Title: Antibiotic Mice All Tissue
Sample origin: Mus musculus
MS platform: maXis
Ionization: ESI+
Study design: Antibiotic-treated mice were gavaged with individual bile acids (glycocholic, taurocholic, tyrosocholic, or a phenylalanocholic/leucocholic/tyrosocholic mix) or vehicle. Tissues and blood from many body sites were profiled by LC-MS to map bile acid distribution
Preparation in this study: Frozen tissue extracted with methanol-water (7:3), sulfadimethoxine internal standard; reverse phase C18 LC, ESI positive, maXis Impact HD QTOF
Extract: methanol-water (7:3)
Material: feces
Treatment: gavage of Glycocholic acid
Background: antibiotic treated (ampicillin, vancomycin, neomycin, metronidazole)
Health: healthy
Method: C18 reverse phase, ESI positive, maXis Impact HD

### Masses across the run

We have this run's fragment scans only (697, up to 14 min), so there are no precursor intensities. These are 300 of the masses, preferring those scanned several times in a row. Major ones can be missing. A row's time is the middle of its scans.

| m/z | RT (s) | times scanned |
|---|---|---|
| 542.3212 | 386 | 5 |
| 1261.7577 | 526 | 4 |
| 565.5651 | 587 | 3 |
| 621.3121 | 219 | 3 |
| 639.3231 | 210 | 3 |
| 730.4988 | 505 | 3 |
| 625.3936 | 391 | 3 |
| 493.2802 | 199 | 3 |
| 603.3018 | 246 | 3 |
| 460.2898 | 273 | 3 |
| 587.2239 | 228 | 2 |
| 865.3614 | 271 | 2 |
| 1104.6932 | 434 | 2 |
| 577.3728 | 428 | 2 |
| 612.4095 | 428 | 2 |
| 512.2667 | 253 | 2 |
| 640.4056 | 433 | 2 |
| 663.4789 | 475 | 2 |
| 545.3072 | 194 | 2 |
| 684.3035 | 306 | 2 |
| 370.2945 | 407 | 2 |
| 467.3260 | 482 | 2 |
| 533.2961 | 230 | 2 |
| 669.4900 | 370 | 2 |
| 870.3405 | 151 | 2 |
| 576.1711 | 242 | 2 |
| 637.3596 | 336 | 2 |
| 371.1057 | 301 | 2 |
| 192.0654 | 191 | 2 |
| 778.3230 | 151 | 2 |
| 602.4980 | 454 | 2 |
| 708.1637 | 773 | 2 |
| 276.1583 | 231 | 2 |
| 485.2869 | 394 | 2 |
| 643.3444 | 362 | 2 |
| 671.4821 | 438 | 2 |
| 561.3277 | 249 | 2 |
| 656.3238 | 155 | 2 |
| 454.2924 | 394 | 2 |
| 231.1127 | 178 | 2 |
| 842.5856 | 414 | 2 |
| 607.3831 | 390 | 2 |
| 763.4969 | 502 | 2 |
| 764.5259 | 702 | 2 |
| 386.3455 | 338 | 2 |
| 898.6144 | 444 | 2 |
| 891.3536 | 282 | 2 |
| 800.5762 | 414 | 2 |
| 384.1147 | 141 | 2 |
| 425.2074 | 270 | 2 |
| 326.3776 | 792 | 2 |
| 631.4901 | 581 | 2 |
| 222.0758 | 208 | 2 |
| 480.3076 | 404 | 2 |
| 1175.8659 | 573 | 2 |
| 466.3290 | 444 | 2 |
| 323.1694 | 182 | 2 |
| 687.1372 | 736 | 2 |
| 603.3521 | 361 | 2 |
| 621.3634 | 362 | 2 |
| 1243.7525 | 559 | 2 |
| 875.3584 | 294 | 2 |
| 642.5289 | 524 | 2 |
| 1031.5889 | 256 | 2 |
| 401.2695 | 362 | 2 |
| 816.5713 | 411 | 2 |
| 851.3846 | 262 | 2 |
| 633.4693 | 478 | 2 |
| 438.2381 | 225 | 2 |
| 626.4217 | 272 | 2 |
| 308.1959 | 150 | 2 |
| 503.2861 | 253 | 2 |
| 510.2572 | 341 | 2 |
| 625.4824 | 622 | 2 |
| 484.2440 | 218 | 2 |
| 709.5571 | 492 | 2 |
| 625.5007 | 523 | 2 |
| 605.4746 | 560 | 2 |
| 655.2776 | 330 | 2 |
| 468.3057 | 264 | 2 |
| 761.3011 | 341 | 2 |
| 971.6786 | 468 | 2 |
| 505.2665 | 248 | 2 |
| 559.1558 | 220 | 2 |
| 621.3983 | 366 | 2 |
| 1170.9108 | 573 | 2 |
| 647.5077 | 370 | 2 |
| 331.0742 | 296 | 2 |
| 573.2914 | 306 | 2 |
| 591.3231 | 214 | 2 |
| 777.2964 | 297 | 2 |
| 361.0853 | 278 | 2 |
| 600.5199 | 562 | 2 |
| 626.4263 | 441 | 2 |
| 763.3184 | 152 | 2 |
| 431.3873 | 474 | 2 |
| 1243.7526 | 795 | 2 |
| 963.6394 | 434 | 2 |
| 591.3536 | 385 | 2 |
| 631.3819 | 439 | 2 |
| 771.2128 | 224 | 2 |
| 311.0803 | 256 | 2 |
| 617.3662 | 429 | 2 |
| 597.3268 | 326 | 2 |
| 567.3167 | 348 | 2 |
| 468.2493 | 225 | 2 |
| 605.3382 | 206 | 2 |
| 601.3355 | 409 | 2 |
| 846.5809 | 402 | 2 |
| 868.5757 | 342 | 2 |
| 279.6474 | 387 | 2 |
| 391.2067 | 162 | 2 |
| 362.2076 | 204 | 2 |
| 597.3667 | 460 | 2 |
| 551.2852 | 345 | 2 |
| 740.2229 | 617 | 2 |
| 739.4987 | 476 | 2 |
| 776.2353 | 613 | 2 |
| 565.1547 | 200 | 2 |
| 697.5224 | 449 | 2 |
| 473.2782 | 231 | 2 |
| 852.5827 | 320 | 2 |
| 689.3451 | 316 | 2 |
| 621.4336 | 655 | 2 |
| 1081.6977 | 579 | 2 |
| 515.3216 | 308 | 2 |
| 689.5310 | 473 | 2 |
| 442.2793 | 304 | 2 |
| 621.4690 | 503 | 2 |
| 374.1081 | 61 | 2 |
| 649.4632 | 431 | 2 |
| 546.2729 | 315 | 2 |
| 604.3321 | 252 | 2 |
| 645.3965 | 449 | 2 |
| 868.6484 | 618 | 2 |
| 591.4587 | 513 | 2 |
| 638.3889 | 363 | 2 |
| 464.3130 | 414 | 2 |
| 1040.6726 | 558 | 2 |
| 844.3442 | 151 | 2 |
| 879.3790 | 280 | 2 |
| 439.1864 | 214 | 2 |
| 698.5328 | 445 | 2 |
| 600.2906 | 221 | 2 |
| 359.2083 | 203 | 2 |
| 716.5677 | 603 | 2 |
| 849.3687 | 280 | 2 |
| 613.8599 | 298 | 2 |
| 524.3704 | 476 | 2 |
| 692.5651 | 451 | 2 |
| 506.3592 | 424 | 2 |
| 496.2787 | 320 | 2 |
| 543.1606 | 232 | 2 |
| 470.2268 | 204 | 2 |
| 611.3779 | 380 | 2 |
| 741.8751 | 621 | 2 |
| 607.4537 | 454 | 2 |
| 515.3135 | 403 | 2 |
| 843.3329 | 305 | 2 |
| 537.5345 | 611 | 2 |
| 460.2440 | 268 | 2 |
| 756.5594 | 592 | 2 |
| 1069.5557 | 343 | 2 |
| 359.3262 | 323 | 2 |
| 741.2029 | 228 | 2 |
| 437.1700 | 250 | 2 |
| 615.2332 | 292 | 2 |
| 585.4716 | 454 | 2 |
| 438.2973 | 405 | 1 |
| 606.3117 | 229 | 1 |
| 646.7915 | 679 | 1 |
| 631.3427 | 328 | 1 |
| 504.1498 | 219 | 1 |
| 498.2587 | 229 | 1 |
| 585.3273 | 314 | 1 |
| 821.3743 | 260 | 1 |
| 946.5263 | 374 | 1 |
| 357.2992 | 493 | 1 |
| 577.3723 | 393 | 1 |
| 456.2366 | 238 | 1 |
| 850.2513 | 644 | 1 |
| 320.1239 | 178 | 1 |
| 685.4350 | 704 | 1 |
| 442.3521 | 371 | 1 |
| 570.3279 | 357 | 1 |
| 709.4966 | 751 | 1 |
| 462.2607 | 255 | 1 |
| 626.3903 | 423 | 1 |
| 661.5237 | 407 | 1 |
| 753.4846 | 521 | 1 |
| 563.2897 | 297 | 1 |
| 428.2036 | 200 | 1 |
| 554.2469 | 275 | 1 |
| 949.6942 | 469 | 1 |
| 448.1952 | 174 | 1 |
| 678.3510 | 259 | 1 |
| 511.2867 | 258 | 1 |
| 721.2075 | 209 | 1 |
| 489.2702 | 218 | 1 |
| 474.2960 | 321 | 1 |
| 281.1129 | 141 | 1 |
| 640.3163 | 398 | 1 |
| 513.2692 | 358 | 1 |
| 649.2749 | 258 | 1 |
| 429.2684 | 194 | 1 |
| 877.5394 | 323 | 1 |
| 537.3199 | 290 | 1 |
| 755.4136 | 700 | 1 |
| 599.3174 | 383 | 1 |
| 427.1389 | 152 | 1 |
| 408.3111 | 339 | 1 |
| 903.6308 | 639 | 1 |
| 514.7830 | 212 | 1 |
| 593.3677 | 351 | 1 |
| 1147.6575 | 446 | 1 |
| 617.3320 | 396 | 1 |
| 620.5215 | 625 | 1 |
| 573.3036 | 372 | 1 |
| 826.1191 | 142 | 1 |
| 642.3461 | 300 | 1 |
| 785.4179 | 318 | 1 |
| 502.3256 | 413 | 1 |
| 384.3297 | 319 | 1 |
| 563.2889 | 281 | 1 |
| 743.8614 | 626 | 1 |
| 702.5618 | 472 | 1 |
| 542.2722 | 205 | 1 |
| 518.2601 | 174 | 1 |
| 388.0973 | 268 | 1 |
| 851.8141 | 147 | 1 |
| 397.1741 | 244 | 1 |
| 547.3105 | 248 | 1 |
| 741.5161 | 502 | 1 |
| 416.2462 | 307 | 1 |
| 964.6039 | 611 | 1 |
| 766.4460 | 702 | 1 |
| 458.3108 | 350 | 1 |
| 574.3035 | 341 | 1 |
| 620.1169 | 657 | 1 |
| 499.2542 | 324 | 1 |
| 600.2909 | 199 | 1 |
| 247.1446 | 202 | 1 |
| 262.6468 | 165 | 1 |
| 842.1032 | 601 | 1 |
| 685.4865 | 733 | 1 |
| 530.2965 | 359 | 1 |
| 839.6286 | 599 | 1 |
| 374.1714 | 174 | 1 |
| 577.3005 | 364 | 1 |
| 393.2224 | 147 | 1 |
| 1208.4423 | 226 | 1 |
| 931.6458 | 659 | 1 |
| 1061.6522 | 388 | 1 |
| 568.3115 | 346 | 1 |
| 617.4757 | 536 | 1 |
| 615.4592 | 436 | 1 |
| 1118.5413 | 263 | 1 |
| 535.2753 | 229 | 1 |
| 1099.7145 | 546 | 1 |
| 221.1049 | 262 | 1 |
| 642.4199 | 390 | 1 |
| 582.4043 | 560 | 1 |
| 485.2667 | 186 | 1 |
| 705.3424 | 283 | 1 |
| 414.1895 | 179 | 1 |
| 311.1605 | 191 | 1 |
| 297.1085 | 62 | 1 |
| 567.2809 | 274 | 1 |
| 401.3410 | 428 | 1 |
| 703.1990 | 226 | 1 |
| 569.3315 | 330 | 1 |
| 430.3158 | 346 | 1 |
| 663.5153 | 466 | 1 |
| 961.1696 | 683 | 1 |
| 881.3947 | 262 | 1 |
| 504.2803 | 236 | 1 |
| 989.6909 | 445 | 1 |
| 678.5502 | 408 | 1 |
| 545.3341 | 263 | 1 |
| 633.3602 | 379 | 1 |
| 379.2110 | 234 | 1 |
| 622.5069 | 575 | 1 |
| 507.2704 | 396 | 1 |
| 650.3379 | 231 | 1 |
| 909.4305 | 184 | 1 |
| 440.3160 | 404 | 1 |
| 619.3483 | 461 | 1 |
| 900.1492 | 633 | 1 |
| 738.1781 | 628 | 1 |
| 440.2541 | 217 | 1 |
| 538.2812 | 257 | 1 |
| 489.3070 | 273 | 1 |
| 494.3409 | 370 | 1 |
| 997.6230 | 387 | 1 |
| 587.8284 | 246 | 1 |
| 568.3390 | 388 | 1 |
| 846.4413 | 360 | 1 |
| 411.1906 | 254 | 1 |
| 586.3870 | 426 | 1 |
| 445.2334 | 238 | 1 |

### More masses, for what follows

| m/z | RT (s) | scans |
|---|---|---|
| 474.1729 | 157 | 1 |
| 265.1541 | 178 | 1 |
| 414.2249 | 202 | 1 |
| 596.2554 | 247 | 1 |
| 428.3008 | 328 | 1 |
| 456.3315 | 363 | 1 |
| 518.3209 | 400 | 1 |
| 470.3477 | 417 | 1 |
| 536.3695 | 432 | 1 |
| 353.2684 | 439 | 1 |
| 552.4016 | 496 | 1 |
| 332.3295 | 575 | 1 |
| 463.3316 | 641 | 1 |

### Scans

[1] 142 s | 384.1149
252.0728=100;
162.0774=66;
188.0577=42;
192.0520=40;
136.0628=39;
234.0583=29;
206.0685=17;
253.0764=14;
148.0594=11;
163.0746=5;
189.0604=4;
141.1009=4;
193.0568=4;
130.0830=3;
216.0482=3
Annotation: [M+H]+ of S-N6-succinyladenosine (C14H17N5O8); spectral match. O=C(O)CC(Nc1ncnc2c1ncn2C1OC(CO)C(O)C1O)C(=O)O. Class: Purine nucleosides.
Peak assignments:
136.0628 C7H8N2O+•
148.0594 C5H10NO4+
162.0774 C7H8N5+
188.0577 C10H8N2O2+•
192.0520 C7H6N5O2+
206.0685 C10H10N2O3+•
234.0583 C6H10N4O6+•
252.0728 C9H10N5O4+

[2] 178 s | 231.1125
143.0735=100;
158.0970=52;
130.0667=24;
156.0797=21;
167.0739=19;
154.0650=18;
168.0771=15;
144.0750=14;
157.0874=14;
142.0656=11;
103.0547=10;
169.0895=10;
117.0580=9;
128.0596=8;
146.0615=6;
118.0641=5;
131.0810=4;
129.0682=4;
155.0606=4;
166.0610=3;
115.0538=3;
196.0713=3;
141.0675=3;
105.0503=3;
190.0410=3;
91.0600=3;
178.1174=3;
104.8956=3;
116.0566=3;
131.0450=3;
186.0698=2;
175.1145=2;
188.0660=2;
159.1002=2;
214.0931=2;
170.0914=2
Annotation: Tetrahydroharman-3-carboxylic acid, C13H14N2O2, [M+H]+, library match (level 2). SMILES CC1NC(C(=O)O)Cc2c1[nH]c1ccccc21.
Peak assignments:
115.0538 C9H7+
118.0641 C8H8N+
131.0810 C5H11N2O2+
142.0656 C10H8N+ (C3H7NO2 lost)
143.0735 C10H9N+•
154.0650 C11H8N+ (C2H7NO2 lost)
156.0797 C11H10N+ (C2H5NO2 lost)
157.0874 C11H11N+•
158.0970 C11H12N+ (C2H3NO2 lost)

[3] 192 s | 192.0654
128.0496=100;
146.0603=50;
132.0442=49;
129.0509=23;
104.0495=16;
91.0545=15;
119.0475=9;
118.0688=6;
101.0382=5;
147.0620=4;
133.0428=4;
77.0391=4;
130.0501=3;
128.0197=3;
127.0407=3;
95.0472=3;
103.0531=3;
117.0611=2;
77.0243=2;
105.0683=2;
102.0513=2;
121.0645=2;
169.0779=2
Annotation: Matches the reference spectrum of (2-oxo-2,3-dihydro-1H-indol-3-yl)acetic acid. Formula C10H9NO3, ion [M+H]+, structure C1(CC(=O)O)C(=O)Nc2ccccc21. Ambiguous: 2-oxo-1,2,3,4-tetrahydroquinoline-4-carboxylic acid (O=C1CC(C(=O)O)c2ccccc2N1) fits too.
Peak assignments:
77.0391 C6H5+
91.0545 C7H7+
101.0382 C8H5+ (C2H5NO3 lost)
103.0531 C8H7+ (C2H3NO3 lost)
104.0495 C7H6N+ (C3H4O3 lost)
128.0496 C9H6N+ (CH2O2 + H2O lost)
132.0442 C8H6NO+ (C2H4O2 lost)
146.0603 C9H8NO+ (CH2O2 lost)

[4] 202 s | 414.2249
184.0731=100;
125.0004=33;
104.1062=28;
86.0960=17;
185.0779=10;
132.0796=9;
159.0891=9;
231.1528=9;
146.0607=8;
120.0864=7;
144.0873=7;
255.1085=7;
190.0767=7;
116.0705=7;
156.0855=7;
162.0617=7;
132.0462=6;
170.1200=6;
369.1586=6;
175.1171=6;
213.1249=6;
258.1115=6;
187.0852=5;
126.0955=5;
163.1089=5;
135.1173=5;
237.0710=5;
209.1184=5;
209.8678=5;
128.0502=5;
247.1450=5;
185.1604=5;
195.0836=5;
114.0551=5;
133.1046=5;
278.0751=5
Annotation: Tentatively the lipid LPC 9:0;O (C17H36NO8P, [M+H]+).
Peak assignments:
86.0960 C5H12N+
104.1062 C5H14NO+
114.0551 C5H8NO2+
116.0705 C5H10NO2+
125.0004 C2H6O4P+
128.0502 C9H6N+
132.0796 C9H10N+
135.1173 C10H15+
146.0607 C9H8NO+
184.0731 C5H15NO4P+
213.1249 C8H22O4P+
247.1450 C12H24O3P+

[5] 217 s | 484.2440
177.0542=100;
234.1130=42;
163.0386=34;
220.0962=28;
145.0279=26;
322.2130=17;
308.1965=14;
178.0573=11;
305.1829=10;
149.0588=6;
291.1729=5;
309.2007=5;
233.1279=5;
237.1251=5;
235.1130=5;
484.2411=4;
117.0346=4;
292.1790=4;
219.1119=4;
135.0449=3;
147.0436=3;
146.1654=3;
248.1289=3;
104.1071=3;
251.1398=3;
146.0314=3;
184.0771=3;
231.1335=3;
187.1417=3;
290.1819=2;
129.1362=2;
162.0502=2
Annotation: [M+H]+ of C26H33N3O6: Caffeoyl,feruloyl-spermidine, COc1cc(C=CC(=O)NCCCCNCCCNC(=O)C=Cc2ccc(O)c(O)c2)ccc1O, or an isomer much like it.
Ranked candidates for C26H33N3O6 [M+H]+:
Caffeoyl,feruloyl-spermidine, COc1cc(C=CC(=O)NCCCCNCCCNC(=O)C=Cc2ccc(O)c(O)c2)ccc1O, p=19%
COc1cc(C=CC(=O)N(CCCCN)CCCNC(=O)C=Cc2ccc(O)c(O)c2)ccc1O (in silico), p=3%
something else, p=78%
Peak assignments:
145.0279 C9H5O2+
149.0588 C9H9O2+
163.0386 C9H7O3+
177.0542 C10H9O3+
220.0962 C12H14NO3+
233.1279 C13H17N2O2+
234.1130 C13H16NO3+
291.1729 C21H23O+
292.1790 C19H22N3+
308.1965 C16H26N3O3+
322.2130 C17H28N3O3+
484.2411 precursor

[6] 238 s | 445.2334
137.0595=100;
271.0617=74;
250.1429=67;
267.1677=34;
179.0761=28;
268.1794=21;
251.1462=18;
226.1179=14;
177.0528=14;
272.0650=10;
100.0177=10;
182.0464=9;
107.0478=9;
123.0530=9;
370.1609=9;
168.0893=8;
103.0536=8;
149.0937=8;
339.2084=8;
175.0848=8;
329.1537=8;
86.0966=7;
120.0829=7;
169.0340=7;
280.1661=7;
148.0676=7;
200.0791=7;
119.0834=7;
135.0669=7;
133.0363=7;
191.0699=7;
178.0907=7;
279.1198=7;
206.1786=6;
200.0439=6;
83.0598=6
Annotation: Tentatively JBIR-94, COc1cc(CCC(=O)NCCCCNC(=O)CCc2ccc(O)c(OC)c2)ccc1O (C24H32N2O6, [M+H]+). Class: Phenols. A better scan would help confirm this.
Ranked candidates for C24H32N2O6 [M+H]+:
JBIR-94, COc1cc(CCC(=O)NCCCCNC(=O)CCc2ccc(O)c(OC)c2)ccc1O, p=56%
COc1ccc(CCC(=O)NCCCCNC(=O)CCc2ccc(OC)c(O)c2)cc1O (in silico), p=3%
something else, p=41%
Peak assignments:
83.0598 C4H7N2+
86.0966 C5H12N+
103.0536 C8H7+
137.0595 C8H9O2+
191.0699 C11H11O3+
250.1429 C14H20NO3+
329.1537 C23H21O2+

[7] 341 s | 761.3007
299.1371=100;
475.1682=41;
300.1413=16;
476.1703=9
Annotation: Tentatively Bilirubin glucuronide, C=CC1=C(C)C(=Cc2[nH]c(Cc3[nH]c(C=C4NC(=O)C(C)=C4C=C)c(C)c3CCC(=O)O)c(CCC(=O)OC3OC(C(=O)O)C(O)C(O)C3O)c2C)NC1=O or a related isomer (C39H44N4O12, [M+H]+).
Ranked candidates for C39H44N4O12 [M+H]+:
Bilirubin glucuronide, C=CC1=C(C)C(=Cc2[nH]c(Cc3[nH]c(C=C4NC(=O)C(C)=C4C=C)c(C)c3CCC(=O)O)c(CCC(=O)OC3OC(C(=O)O)C(O)C(O)C3O)c2C)NC1=O, p=23%
mono(glucosyluronic acid)bilirubin, C=CC1=C(C)C(=Cc2[nH]c(Cc3[nH]c(C=C4NC(=O)C(C)=C4C=C)c(C)c3CCC(=O)OC3OC(C(=O)O)C(O)C(O)C3O)c(CCC(=O)O)c2C)NC1=O, p=21%
C=CC1=C(C)C(=Cc2[nH]c(Cc3[nH]c(C=C4NC(=O)C(C)=C4C=C)c(C)c3CCC(=O)O)c(CCC(=O)OC3C(O)C(O)OC(C(=O)O)C3O)c2C)NC1=O, p=3%
C=CC1=C(C)C(=Cc2[nH]c(Cc3[nH]c(C=C4NC(=O)C(C)=C4C=C)c(C)c3CCC(=O)O)c(CCC(=O)OC3C(O)OC(C(=O)O)C(O)C3O)c2C)NC1=O, p=3%
something else, p=50%
Peak assignments:
299.1371 C17H19N2O3+

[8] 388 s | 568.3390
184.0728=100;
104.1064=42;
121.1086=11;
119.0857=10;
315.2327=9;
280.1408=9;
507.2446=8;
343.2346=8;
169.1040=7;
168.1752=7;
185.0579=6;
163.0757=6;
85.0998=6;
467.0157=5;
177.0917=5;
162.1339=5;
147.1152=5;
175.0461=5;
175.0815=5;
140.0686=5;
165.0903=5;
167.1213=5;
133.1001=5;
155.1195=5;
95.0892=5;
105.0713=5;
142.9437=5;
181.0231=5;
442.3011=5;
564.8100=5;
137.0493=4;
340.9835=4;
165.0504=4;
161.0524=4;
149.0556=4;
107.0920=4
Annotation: [M+H]+ of LPC 22:6, C30H50NO7P (rule-based lipid annotation).
Peak assignments:
104.1064 C5H14NO+
119.0857 C9H11+
133.1001 C10H13+
163.0757 C10H11O2+
165.0903 C10H13O2+
168.1752 C11H22N+
177.0917 C11H13O2+
184.0728 C5H15NO4P+
185.0579 C5H14O5P+
315.2327 C21H31O2+

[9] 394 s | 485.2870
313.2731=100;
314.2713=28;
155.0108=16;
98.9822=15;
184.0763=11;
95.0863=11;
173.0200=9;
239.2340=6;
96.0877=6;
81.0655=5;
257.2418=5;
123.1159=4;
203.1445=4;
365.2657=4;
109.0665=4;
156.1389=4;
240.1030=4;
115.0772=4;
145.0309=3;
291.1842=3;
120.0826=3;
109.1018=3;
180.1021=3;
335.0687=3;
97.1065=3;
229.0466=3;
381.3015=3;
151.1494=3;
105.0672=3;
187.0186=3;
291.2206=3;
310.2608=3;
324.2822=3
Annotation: Probably LPG 16:0, C22H45O9P, as [M+H]+. A better scan would help confirm this.
Peak assignments:
95.0863 C7H11+
123.1159 C9H15+
155.0108 C3H8O5P+
173.0200 C3H10O6P+
313.2731 C19H37O3+

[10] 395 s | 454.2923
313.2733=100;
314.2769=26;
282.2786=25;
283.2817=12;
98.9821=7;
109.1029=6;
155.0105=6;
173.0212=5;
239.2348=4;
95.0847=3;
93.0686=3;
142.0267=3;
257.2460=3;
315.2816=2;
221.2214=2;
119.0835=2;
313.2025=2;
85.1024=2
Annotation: [M+H]+ of LPE 16:0, C21H44NO7P (rule-based lipid annotation).
Peak assignments:
155.0105 C3H8O5P+
173.0212 C3H10O6P+
282.2786 C18H36NO+
313.2733 C19H37O3+

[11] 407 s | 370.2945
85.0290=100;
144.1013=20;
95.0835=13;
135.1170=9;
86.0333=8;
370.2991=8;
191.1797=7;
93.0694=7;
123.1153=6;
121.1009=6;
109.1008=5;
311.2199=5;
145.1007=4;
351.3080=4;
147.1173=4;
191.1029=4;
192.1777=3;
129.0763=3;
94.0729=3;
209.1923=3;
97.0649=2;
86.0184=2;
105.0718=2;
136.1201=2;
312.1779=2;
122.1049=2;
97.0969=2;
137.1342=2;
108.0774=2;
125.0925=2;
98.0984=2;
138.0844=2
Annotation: Level 3: CAR 14:1 | C21H39NO4 | [M+H]+.
Peak assignments:
85.0290 C4H5O2+
93.0694 C7H9+
109.1008 C8H13+
121.1009 C9H13+
135.1170 C10H15+
144.1013 C7H14NO2+
145.1007 C11H13+
191.1797 C14H23+
311.2199 C18H31O4+ (C3H9N lost)

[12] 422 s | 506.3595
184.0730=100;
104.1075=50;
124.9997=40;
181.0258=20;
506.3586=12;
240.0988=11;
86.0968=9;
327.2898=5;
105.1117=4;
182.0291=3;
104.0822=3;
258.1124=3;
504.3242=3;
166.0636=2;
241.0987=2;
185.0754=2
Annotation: Tentatively the lipid LPC O-18:2 (C26H52NO6P, [M+H]+).
Peak assignments:
86.0968 C5H12N+
104.1075 C5H14NO+
124.9997 C2H6O4P+
181.0258 C5H10O5P+
184.0730 C5H15NO4P+
240.0988 C8H19NO5P+
327.2898 C20H39O3+
506.3586 precursor

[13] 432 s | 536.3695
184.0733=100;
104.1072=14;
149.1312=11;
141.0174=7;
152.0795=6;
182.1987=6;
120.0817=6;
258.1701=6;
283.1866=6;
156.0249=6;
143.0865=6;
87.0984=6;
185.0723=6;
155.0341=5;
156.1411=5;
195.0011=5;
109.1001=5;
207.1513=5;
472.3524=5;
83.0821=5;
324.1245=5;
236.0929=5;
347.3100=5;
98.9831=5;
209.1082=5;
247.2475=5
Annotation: Fragments are those of a lysophosphatidylcholine. Mass fits LPC 19:1, C27H54NO7P, as [M+H]+.
Peak assignments:
98.9831 H4O4P+
104.1072 C5H14NO+
109.1001 C8H13+
141.0174 C6H5O4+
155.0341 C7H7O4+
184.0733 C5H15NO4P+
258.1701 C13H24NO4+
472.3524 C26H51NO4P+ (CH2O2 + H2O lost)

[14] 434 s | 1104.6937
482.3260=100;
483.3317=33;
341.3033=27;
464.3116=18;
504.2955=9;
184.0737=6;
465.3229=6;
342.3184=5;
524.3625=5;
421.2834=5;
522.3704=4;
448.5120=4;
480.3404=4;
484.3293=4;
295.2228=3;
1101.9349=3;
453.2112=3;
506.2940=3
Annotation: Tentatively the lipid LPC 20:4 (C28H50NO7P, [2M+NH4]+). This ion alone may not settle the call.
Peak assignments:
184.0737 C5H15NO4P+

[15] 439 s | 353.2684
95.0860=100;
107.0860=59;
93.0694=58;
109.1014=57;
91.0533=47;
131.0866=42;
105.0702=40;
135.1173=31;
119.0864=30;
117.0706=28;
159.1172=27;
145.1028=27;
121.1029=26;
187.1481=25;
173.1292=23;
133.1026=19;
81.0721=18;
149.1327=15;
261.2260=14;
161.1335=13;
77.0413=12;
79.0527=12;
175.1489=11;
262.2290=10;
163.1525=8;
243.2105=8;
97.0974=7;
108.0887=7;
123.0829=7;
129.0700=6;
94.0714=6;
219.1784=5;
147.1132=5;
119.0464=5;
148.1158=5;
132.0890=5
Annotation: Tentatively the lipid MG 18:3 (C21H36O4, [M+H]+).
Peak assignments:
91.0533 C7H7+
93.0694 C7H9+
95.0860 C7H11+
105.0702 C8H9+
107.0860 C8H11+
109.1014 C8H13+
117.0706 C9H9+
129.0700 C10H9+
135.1173 C10H15+
149.1327 C11H17+
159.1172 C12H15+
187.1481 C14H19+
243.2105 C18H27+
262.2290 C18H30O+•

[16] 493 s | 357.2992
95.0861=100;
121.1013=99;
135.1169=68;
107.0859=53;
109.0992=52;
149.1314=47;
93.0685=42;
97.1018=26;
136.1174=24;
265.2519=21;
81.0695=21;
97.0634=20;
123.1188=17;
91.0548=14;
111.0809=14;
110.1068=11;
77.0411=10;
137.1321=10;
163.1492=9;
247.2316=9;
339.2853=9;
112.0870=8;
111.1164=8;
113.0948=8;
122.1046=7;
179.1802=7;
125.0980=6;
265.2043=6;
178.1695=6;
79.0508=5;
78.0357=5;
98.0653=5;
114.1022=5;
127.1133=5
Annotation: Level 3: C21H40O4 | [M+H]+ | MG 18:1 or isomer. (monoacylglycerol).
Peak assignments:
81.0695 C6H9+
95.0861 C7H11+
97.1018 C7H13+
107.0859 C8H11+
111.0809 C7H11O+
111.1164 C8H15+
121.1013 C9H13+
135.1169 C10H15+
137.1321 C10H17+
149.1314 C11H17+
265.2519 C18H33O+ (C3H8O3 lost)

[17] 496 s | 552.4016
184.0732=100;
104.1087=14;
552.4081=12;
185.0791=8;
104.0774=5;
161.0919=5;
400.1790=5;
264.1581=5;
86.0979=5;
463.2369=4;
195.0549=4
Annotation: Tentatively the lipid LPC 20:0 (C28H58NO7P, [M+H]+). A better scan would help confirm this.
Peak assignments:
184.0732 C5H15NO4P+
264.1581 C15H22NO3+

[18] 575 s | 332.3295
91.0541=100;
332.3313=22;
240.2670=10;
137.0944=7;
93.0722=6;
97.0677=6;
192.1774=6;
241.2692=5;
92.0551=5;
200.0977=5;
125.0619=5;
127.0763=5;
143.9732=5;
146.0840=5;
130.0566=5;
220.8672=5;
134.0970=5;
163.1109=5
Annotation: Tentatively Benzyl-dimethyl-tetradecylammonium, CCCCCCCCCCCCCC[N+](C)(C)Cc1ccccc1 or a related isomer (C23H42N, [M]+). Class: Benzene and substituted derivatives.
Ranked candidates for C23H42N [M]+:
Benzyl-dimethyl-tetradecylammonium, CCCCCCCCCCCCCC[N+](C)(C)Cc1ccccc1, p=34%
something else, p=66%
Peak assignments:
91.0541 C7H7+
134.0970 C9H12N+
240.2670 C16H34N+ (C7H8 lost)
332.3313 precursor

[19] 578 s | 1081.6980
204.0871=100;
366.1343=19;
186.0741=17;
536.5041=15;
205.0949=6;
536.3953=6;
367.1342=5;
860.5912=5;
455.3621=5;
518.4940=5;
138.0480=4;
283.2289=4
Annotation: Tentatively GA2 t18:0/16:1, CCCCCCCCCC=CCCCCC(=O)NC(COC1OC(CO)C(OC2OC(CO)C(OC3OC(CO)C(O)C(O)C3NC(C)=O)C(O)C2O)C(O)C1O)C(O)C(O)CCCCCCCCCCCCCC or a related isomer (C54H100N2O19, [M+H]+).
Peak assignments:
204.0871 C8H14NO5+
366.1343 C21H20NO5+
367.1342 C13H23N2O10+
455.3621 C29H47N2O2+
518.4940 C34H64NO2+
860.5912 C42H86NO16+

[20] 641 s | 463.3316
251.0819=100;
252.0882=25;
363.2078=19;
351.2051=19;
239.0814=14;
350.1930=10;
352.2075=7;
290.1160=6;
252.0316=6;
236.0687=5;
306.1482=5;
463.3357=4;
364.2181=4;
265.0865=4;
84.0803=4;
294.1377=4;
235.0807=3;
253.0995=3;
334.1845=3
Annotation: Tentatively 1,4-bis(octylamino)anthracene-9,10-dione, CCCCCCCCNc1ccc(NCCCCCCCC)c2c1C(=O)c1ccccc1C2=O or a related isomer (C30H42N2O2, [M+H]+).
Ranked candidates for C30H42N2O2 [M+H]+:
1,4-bis(octylamino)anthracene-9,10-dione, CCCCCCCCNc1ccc(NCCCCCCCC)c2c1C(=O)c1ccccc1C2=O, p=26%
1,4-bis(2-ethylhexylamino)anthracene-9,10-dione, CCCCC(CC)CNc1ccc(NCC(CC)CCCC)c2c1C(=O)c1ccccc1C2=O, p=26%
something else, p=48%
Peak assignments:
239.0814 C14H11N2O2+
251.0819 C15H11N2O2+
306.1482 C20H20NO2+
351.2051 C22H27N2O2+
363.2078 C23H27N2O2+
463.3357 precursor

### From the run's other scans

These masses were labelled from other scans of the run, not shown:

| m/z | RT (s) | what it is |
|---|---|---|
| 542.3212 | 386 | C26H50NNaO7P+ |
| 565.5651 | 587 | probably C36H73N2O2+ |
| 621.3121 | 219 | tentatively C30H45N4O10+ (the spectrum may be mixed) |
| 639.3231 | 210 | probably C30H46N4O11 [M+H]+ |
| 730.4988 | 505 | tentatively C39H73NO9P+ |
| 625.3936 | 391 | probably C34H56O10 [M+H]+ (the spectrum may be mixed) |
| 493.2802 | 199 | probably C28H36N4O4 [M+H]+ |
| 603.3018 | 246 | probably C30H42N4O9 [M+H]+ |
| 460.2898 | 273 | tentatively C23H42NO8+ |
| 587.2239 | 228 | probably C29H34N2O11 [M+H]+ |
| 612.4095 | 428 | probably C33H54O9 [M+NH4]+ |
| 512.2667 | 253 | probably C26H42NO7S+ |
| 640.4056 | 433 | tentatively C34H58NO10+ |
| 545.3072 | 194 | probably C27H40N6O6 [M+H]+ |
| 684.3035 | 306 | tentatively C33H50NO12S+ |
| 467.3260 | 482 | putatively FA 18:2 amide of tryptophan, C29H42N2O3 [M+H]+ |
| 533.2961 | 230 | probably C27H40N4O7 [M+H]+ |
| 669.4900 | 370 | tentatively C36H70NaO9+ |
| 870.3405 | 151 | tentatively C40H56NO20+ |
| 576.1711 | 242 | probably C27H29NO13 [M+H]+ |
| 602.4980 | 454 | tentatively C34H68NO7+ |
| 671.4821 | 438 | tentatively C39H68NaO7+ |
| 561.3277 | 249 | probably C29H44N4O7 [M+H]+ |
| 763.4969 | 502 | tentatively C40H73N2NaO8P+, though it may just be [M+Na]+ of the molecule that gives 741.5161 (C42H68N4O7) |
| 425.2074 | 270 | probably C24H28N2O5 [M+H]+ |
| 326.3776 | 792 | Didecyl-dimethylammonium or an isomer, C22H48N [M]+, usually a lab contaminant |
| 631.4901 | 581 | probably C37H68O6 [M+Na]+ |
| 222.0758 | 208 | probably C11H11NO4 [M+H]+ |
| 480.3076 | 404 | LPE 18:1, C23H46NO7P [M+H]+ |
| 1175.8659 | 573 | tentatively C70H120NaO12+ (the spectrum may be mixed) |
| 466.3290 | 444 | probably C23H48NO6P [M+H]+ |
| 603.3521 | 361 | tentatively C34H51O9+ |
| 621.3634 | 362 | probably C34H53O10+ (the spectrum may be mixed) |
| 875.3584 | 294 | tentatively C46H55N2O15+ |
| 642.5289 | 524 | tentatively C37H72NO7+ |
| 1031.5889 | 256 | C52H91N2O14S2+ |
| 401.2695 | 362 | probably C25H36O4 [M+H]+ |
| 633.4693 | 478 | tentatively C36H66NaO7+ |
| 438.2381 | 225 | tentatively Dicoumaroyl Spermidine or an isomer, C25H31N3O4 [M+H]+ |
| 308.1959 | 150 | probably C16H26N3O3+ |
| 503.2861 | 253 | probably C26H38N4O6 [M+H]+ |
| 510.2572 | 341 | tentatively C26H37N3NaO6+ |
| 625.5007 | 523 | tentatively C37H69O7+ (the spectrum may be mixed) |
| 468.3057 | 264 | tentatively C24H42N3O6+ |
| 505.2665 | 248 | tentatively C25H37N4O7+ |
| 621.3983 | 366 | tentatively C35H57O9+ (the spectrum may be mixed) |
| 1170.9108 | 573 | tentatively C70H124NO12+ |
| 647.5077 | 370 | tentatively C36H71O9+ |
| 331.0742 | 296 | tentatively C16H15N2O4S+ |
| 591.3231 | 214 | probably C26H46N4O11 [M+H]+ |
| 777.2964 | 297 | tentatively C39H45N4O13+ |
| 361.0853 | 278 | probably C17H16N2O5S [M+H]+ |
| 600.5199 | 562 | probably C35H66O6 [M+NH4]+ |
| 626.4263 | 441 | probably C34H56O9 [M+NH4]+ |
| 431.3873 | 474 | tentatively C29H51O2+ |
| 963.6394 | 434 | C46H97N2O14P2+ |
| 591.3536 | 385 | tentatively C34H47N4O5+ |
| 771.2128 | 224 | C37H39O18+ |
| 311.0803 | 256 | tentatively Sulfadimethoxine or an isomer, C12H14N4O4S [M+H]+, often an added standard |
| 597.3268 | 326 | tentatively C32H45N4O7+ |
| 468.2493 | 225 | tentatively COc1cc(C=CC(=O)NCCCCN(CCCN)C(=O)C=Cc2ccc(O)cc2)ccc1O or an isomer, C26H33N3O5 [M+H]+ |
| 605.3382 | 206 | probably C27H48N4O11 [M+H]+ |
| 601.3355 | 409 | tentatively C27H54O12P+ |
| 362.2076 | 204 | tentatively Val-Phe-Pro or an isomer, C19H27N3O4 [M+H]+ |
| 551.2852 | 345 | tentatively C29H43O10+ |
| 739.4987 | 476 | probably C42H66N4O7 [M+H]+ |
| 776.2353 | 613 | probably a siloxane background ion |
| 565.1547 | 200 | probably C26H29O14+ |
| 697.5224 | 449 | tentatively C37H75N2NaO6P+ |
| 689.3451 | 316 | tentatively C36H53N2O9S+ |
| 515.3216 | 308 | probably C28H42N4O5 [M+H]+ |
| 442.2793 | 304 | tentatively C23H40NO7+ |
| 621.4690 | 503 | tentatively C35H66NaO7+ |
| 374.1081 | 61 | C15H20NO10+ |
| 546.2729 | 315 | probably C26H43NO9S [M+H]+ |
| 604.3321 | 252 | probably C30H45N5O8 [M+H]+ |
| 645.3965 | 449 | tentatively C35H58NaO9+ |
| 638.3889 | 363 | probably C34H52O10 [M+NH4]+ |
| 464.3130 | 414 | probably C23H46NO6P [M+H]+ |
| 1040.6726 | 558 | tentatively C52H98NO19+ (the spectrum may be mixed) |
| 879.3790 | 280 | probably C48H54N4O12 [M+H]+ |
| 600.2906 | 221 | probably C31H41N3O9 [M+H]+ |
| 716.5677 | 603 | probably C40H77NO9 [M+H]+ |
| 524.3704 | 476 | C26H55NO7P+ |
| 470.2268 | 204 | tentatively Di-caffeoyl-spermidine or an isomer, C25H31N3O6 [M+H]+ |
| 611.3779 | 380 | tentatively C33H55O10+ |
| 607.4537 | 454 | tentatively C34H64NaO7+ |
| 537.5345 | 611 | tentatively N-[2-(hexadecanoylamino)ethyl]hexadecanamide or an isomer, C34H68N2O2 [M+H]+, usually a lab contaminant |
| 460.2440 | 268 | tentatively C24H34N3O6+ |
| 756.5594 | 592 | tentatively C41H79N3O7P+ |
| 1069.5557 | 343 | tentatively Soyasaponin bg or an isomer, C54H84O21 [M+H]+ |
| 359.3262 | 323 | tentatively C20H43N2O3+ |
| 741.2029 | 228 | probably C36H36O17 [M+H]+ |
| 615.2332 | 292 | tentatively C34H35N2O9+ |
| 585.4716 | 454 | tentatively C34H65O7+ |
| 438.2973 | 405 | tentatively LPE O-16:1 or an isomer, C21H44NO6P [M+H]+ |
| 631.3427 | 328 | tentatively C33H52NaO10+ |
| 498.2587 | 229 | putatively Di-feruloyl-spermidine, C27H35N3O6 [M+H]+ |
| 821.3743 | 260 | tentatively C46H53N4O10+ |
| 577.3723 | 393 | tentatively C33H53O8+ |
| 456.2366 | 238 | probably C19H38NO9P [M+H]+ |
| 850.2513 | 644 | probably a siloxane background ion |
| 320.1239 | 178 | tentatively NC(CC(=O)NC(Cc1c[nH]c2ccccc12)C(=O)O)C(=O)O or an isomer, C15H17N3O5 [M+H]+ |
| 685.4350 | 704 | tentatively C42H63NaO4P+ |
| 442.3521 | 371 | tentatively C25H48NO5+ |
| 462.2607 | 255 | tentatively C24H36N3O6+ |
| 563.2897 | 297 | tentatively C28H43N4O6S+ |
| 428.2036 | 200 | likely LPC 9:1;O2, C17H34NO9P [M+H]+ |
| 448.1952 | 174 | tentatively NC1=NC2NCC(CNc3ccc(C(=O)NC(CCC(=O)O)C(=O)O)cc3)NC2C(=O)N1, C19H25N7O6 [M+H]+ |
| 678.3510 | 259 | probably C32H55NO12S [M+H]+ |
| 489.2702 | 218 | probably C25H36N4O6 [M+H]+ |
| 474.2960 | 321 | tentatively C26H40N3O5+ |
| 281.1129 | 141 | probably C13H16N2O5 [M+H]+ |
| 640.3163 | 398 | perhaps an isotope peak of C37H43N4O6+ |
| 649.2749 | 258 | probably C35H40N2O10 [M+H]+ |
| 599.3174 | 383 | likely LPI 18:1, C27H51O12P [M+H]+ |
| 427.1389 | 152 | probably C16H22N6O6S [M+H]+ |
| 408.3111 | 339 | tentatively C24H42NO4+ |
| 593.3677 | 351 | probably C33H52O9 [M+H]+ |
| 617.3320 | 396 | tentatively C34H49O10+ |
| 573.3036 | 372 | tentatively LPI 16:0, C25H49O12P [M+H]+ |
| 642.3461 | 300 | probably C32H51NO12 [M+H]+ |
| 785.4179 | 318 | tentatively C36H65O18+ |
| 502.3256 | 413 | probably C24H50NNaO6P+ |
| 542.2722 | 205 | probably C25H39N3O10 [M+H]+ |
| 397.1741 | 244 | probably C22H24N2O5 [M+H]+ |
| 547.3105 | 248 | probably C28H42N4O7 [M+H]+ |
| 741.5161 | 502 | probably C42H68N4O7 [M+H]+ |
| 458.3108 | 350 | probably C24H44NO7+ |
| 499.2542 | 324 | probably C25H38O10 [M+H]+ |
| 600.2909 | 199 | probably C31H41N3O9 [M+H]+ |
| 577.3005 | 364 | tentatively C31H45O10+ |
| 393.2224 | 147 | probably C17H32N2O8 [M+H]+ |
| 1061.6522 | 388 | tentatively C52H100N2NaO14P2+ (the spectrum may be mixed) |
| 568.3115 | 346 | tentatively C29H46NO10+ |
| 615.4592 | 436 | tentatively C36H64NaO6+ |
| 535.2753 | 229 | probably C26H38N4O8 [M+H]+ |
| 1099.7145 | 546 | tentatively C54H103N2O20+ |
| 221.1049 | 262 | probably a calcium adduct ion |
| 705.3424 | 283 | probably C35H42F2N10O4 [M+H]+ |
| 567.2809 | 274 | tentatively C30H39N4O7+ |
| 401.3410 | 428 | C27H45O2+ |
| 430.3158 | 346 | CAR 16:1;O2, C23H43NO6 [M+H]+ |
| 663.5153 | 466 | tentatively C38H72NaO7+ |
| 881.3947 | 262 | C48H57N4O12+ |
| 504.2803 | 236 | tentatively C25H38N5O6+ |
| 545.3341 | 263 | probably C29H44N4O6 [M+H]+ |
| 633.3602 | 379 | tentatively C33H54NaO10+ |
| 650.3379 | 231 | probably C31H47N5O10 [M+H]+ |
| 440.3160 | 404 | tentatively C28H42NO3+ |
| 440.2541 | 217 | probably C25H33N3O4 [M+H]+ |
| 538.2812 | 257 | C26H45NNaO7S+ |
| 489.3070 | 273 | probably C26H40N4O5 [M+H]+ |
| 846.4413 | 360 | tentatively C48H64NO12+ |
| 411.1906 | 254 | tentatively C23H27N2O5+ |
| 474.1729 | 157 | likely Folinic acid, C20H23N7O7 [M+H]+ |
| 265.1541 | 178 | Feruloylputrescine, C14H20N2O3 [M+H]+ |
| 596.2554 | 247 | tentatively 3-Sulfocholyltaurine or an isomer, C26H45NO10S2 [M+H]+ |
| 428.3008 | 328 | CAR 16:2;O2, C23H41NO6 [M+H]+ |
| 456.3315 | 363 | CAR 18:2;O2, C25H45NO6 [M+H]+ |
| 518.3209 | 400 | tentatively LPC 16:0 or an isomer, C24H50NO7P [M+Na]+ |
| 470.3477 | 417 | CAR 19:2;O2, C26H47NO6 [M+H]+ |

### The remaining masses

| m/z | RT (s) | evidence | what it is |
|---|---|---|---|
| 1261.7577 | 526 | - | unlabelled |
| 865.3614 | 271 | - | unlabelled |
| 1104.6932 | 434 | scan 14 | tentatively LPC 20:4, C28H50NO7P [2M+NH4]+ |
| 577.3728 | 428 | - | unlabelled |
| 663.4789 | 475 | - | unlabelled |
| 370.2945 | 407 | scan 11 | CAR 14:1, C21H39NO4 [M+H]+ |
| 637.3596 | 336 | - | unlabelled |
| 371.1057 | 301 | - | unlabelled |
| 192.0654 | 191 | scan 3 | putatively (2-oxo-2,3-dihydro-1H-indol-3-yl)acetic acid or an isomer, C10H9NO3 [M+H]+ |
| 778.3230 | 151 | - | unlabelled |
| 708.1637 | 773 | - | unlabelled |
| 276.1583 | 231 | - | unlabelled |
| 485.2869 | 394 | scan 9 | likely LPG 16:0, C22H45O9P [M+H]+ |
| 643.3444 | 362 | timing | probably [M+Na]+ of the molecule that gives 638.3889 (C34H52O10) |
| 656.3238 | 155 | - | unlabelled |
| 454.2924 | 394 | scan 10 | LPE 16:0, C21H44NO7P [M+H]+ |
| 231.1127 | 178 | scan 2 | putatively Tetrahydroharman-3-carboxylic acid, C13H14N2O2 [M+H]+ |
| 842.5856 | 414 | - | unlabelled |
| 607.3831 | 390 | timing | probably [M+H-H2O]+ of the molecule that gives 625.3936 (C34H56O10) |
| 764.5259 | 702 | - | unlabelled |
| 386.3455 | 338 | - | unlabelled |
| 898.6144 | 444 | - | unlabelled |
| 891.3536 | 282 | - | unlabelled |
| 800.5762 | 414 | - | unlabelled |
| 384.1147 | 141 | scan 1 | putatively S-N6-succinyladenosine, C14H17N5O8 [M+H]+ |
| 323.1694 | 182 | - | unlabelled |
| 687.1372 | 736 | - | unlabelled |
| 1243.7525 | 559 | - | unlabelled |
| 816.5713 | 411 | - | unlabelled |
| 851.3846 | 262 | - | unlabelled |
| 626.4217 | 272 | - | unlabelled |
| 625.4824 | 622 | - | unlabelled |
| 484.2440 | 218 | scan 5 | Caffeoyl,feruloyl-spermidine or an isomer, C26H33N3O6 [M+H]+ |
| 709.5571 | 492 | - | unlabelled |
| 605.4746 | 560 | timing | probably [M+Na]+ of the molecule that gives 600.5199 (C35H66O6) |
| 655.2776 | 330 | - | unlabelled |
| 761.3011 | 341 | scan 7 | tentatively Bilirubin glucuronide or an isomer, C39H44N4O12 [M+H]+ |
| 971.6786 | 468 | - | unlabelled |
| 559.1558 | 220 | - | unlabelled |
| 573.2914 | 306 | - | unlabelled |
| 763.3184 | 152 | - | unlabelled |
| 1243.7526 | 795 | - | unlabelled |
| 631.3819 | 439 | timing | probably [M+Na]+ of the molecule that gives 626.4263 (C34H56O9) |
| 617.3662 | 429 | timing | probably [M+Na]+ of the molecule that gives 612.4095 (C33H54O9) |
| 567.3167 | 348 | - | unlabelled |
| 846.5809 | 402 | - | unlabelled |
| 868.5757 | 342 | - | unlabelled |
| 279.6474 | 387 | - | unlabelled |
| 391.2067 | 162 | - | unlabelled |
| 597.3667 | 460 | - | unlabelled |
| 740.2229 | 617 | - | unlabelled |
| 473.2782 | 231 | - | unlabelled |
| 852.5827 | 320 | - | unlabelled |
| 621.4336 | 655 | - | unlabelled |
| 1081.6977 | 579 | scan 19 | tentatively GA2 t18:0/16:1 or an isomer, C54H100N2O19 [M+H]+ |
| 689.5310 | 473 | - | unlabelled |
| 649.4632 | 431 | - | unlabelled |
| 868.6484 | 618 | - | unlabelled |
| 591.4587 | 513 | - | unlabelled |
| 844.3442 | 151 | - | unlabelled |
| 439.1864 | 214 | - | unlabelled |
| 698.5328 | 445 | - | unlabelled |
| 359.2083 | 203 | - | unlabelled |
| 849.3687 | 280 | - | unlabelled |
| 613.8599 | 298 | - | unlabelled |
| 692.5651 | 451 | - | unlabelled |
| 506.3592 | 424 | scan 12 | tentatively LPC O-18:2, C26H52NO6P [M+H]+ |
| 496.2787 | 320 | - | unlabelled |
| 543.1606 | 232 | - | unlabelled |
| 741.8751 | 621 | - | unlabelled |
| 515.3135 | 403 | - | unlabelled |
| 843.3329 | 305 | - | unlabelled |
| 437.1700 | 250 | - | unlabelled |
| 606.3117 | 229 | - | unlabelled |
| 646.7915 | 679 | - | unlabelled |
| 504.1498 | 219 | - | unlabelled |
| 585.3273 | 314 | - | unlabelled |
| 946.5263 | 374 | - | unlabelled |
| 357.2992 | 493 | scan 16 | tentatively MG 18:1 or an isomer, C21H40O4 [M+H]+ |
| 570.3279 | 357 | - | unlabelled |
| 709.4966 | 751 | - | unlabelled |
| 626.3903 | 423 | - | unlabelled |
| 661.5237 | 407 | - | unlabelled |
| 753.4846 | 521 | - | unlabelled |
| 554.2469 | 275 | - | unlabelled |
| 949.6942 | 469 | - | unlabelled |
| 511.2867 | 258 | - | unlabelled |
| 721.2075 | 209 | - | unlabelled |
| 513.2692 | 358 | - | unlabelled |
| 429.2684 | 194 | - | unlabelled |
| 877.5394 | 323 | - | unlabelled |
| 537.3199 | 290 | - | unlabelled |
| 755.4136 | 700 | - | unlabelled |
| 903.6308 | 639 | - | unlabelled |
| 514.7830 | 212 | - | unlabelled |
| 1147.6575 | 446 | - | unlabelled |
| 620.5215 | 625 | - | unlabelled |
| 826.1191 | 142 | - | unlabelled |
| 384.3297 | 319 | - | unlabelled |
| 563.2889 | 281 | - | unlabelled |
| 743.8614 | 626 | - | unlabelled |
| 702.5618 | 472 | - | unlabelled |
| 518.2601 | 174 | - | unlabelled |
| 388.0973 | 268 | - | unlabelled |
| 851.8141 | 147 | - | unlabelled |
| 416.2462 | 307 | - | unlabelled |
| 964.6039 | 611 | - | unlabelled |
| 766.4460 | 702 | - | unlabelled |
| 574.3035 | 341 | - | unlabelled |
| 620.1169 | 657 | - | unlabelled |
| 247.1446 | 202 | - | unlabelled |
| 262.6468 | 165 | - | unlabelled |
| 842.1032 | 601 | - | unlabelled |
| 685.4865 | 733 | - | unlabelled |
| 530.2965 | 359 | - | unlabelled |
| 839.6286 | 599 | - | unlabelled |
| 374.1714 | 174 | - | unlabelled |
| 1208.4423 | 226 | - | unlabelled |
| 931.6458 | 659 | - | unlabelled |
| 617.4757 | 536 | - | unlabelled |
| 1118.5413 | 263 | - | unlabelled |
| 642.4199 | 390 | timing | probably [M+NH4]+ of the molecule that gives 625.3936 (C34H56O10) |
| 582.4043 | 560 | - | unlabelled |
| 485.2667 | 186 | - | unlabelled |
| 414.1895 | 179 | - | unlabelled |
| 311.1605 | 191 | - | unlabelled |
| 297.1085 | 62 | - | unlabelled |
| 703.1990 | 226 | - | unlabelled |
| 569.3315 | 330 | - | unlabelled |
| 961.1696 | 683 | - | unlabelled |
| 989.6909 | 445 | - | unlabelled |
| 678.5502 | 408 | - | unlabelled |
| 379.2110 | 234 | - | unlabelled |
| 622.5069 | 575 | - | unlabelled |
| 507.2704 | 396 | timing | probably [M+Na]+ of the molecule that gives 485.2869 (likely LPG 16:0) |
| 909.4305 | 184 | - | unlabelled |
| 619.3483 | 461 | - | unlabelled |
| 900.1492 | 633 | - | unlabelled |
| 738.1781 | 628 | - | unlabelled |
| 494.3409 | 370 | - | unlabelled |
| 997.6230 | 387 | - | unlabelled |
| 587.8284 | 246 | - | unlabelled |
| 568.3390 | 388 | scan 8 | LPC 22:6, C30H50NO7P [M+H]+ |
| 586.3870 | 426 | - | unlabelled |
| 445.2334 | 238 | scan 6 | tentatively JBIR-94, C24H32N2O6 [M+H]+ |
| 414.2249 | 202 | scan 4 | tentatively LPC 9:0;O, C17H36NO8P [M+H]+ |
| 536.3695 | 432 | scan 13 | LPC 19:1, C27H54NO7P [M+H]+ |
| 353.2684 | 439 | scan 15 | tentatively MG 18:3, C21H36O4 [M+H]+ |
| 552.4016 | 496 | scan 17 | tentatively LPC 20:0, C28H58NO7P [M+H]+ |
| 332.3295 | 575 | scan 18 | tentatively Benzyl-dimethyl-tetradecylammonium or an isomer, C23H42N [M]+, usually a lab contaminant |
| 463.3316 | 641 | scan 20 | tentatively 1,4-bis(octylamino)anthracene-9,10-dione or an isomer, C30H42N2O2 [M+H]+, usually a lab contaminant |

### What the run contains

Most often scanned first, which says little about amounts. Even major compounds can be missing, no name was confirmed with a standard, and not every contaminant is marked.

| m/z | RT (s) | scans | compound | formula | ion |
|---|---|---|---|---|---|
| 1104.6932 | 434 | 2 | tentatively LPC 20:4 | C28H50NO7P | [2M+NH4]+ |
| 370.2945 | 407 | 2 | CAR 14:1 | C21H39NO4 | [M+H]+ |
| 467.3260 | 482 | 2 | putatively FA 18:2 amide of tryptophan | C29H42N2O3 | [M+H]+ |
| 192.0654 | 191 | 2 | putatively (2-oxo-2,3-dihydro-1H-indol-3-yl)acetic acid or an isomer | C10H9NO3 | [M+H]+ |
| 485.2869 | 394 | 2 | likely LPG 16:0 | C22H45O9P | [M+H]+ |
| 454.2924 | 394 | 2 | LPE 16:0 | C21H44NO7P | [M+H]+ |
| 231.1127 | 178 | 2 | putatively Tetrahydroharman-3-carboxylic acid | C13H14N2O2 | [M+H]+ |
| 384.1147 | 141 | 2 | putatively S-N6-succinyladenosine | C14H17N5O8 | [M+H]+ |
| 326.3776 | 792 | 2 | Didecyl-dimethylammonium or an isomer, usually a lab contaminant | C22H48N | [M]+ |
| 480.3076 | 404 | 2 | LPE 18:1 | C23H46NO7P | [M+H]+ |
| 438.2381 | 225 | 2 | tentatively Dicoumaroyl Spermidine or an isomer | C25H31N3O4 | [M+H]+ |
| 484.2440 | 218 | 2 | Caffeoyl,feruloyl-spermidine or an isomer | C26H33N3O6 | [M+H]+ |
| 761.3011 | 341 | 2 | tentatively Bilirubin glucuronide or an isomer | C39H44N4O12 | [M+H]+ |
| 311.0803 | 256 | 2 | tentatively Sulfadimethoxine or an isomer, often an added standard | C12H14N4O4S | [M+H]+ |
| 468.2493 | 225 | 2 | tentatively COc1cc(C=CC(=O)NCCCCN(CCCN)C(=O)C=Cc2ccc(O)cc2)ccc1O or an isomer | C26H33N3O5 | [M+H]+ |
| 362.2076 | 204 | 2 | tentatively Val-Phe-Pro or an isomer | C19H27N3O4 | [M+H]+ |
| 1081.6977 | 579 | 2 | tentatively GA2 t18:0/16:1 or an isomer | C54H100N2O19 | [M+H]+ |
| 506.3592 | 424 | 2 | tentatively LPC O-18:2 | C26H52NO6P | [M+H]+ |
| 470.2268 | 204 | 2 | tentatively Di-caffeoyl-spermidine or an isomer | C25H31N3O6 | [M+H]+ |
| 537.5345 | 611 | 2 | tentatively N-[2-(hexadecanoylamino)ethyl]hexadecanamide or an isomer, usually a lab contaminant | C34H68N2O2 | [M+H]+ |
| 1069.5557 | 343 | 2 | tentatively Soyasaponin bg or an isomer | C54H84O21 | [M+H]+ |
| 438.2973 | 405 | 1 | tentatively LPE O-16:1 or an isomer | C21H44NO6P | [M+H]+ |
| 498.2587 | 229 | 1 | putatively Di-feruloyl-spermidine | C27H35N3O6 | [M+H]+ |
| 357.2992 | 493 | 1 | tentatively MG 18:1 or an isomer | C21H40O4 | [M+H]+ |
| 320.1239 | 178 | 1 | tentatively NC(CC(=O)NC(Cc1c[nH]c2ccccc12)C(=O)O)C(=O)O or an isomer | C15H17N3O5 | [M+H]+ |
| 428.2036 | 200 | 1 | likely LPC 9:1;O2 | C17H34NO9P | [M+H]+ |
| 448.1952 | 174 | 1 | tentatively NC1=NC2NCC(CNc3ccc(C(=O)NC(CCC(=O)O)C(=O)O)cc3)NC2C(=O)N1 | C19H25N7O6 | [M+H]+ |
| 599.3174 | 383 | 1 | likely LPI 18:1 | C27H51O12P | [M+H]+ |
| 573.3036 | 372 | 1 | tentatively LPI 16:0 | C25H49O12P | [M+H]+ |
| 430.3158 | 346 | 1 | CAR 16:1;O2 | C23H43NO6 | [M+H]+ |
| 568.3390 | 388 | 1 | LPC 22:6 | C30H50NO7P | [M+H]+ |
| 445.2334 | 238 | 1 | tentatively JBIR-94 | C24H32N2O6 | [M+H]+ |
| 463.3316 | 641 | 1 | tentatively 1,4-bis(octylamino)anthracene-9,10-dione or an isomer, usually a lab contaminant | C30H42N2O2 | [M+H]+ |
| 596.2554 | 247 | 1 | tentatively 3-Sulfocholyltaurine or an isomer | C26H45NO10S2 | [M+H]+ |
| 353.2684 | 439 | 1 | tentatively MG 18:3 | C21H36O4 | [M+H]+ |
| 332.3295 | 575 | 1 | tentatively Benzyl-dimethyl-tetradecylammonium or an isomer, usually a lab contaminant | C23H42N | [M]+ |
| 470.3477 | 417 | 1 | CAR 19:2;O2 | C26H47NO6 | [M+H]+ |
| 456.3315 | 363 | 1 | CAR 18:2;O2 | C25H45NO6 | [M+H]+ |
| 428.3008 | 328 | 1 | CAR 16:2;O2 | C23H41NO6 | [M+H]+ |
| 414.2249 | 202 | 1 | tentatively LPC 9:0;O | C17H36NO8P | [M+H]+ |
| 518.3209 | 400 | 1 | tentatively LPC 16:0 or an isomer | C24H50NO7P | [M+Na]+ |
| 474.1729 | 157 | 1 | likely Folinic acid | C20H23N7O7 | [M+H]+ |
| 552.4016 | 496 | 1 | tentatively LPC 20:0 | C28H58NO7P | [M+H]+ |
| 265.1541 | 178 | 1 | Feruloylputrescine | C14H20N2O3 | [M+H]+ |
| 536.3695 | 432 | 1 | LPC 19:1 | C27H54NO7P | [M+H]+ |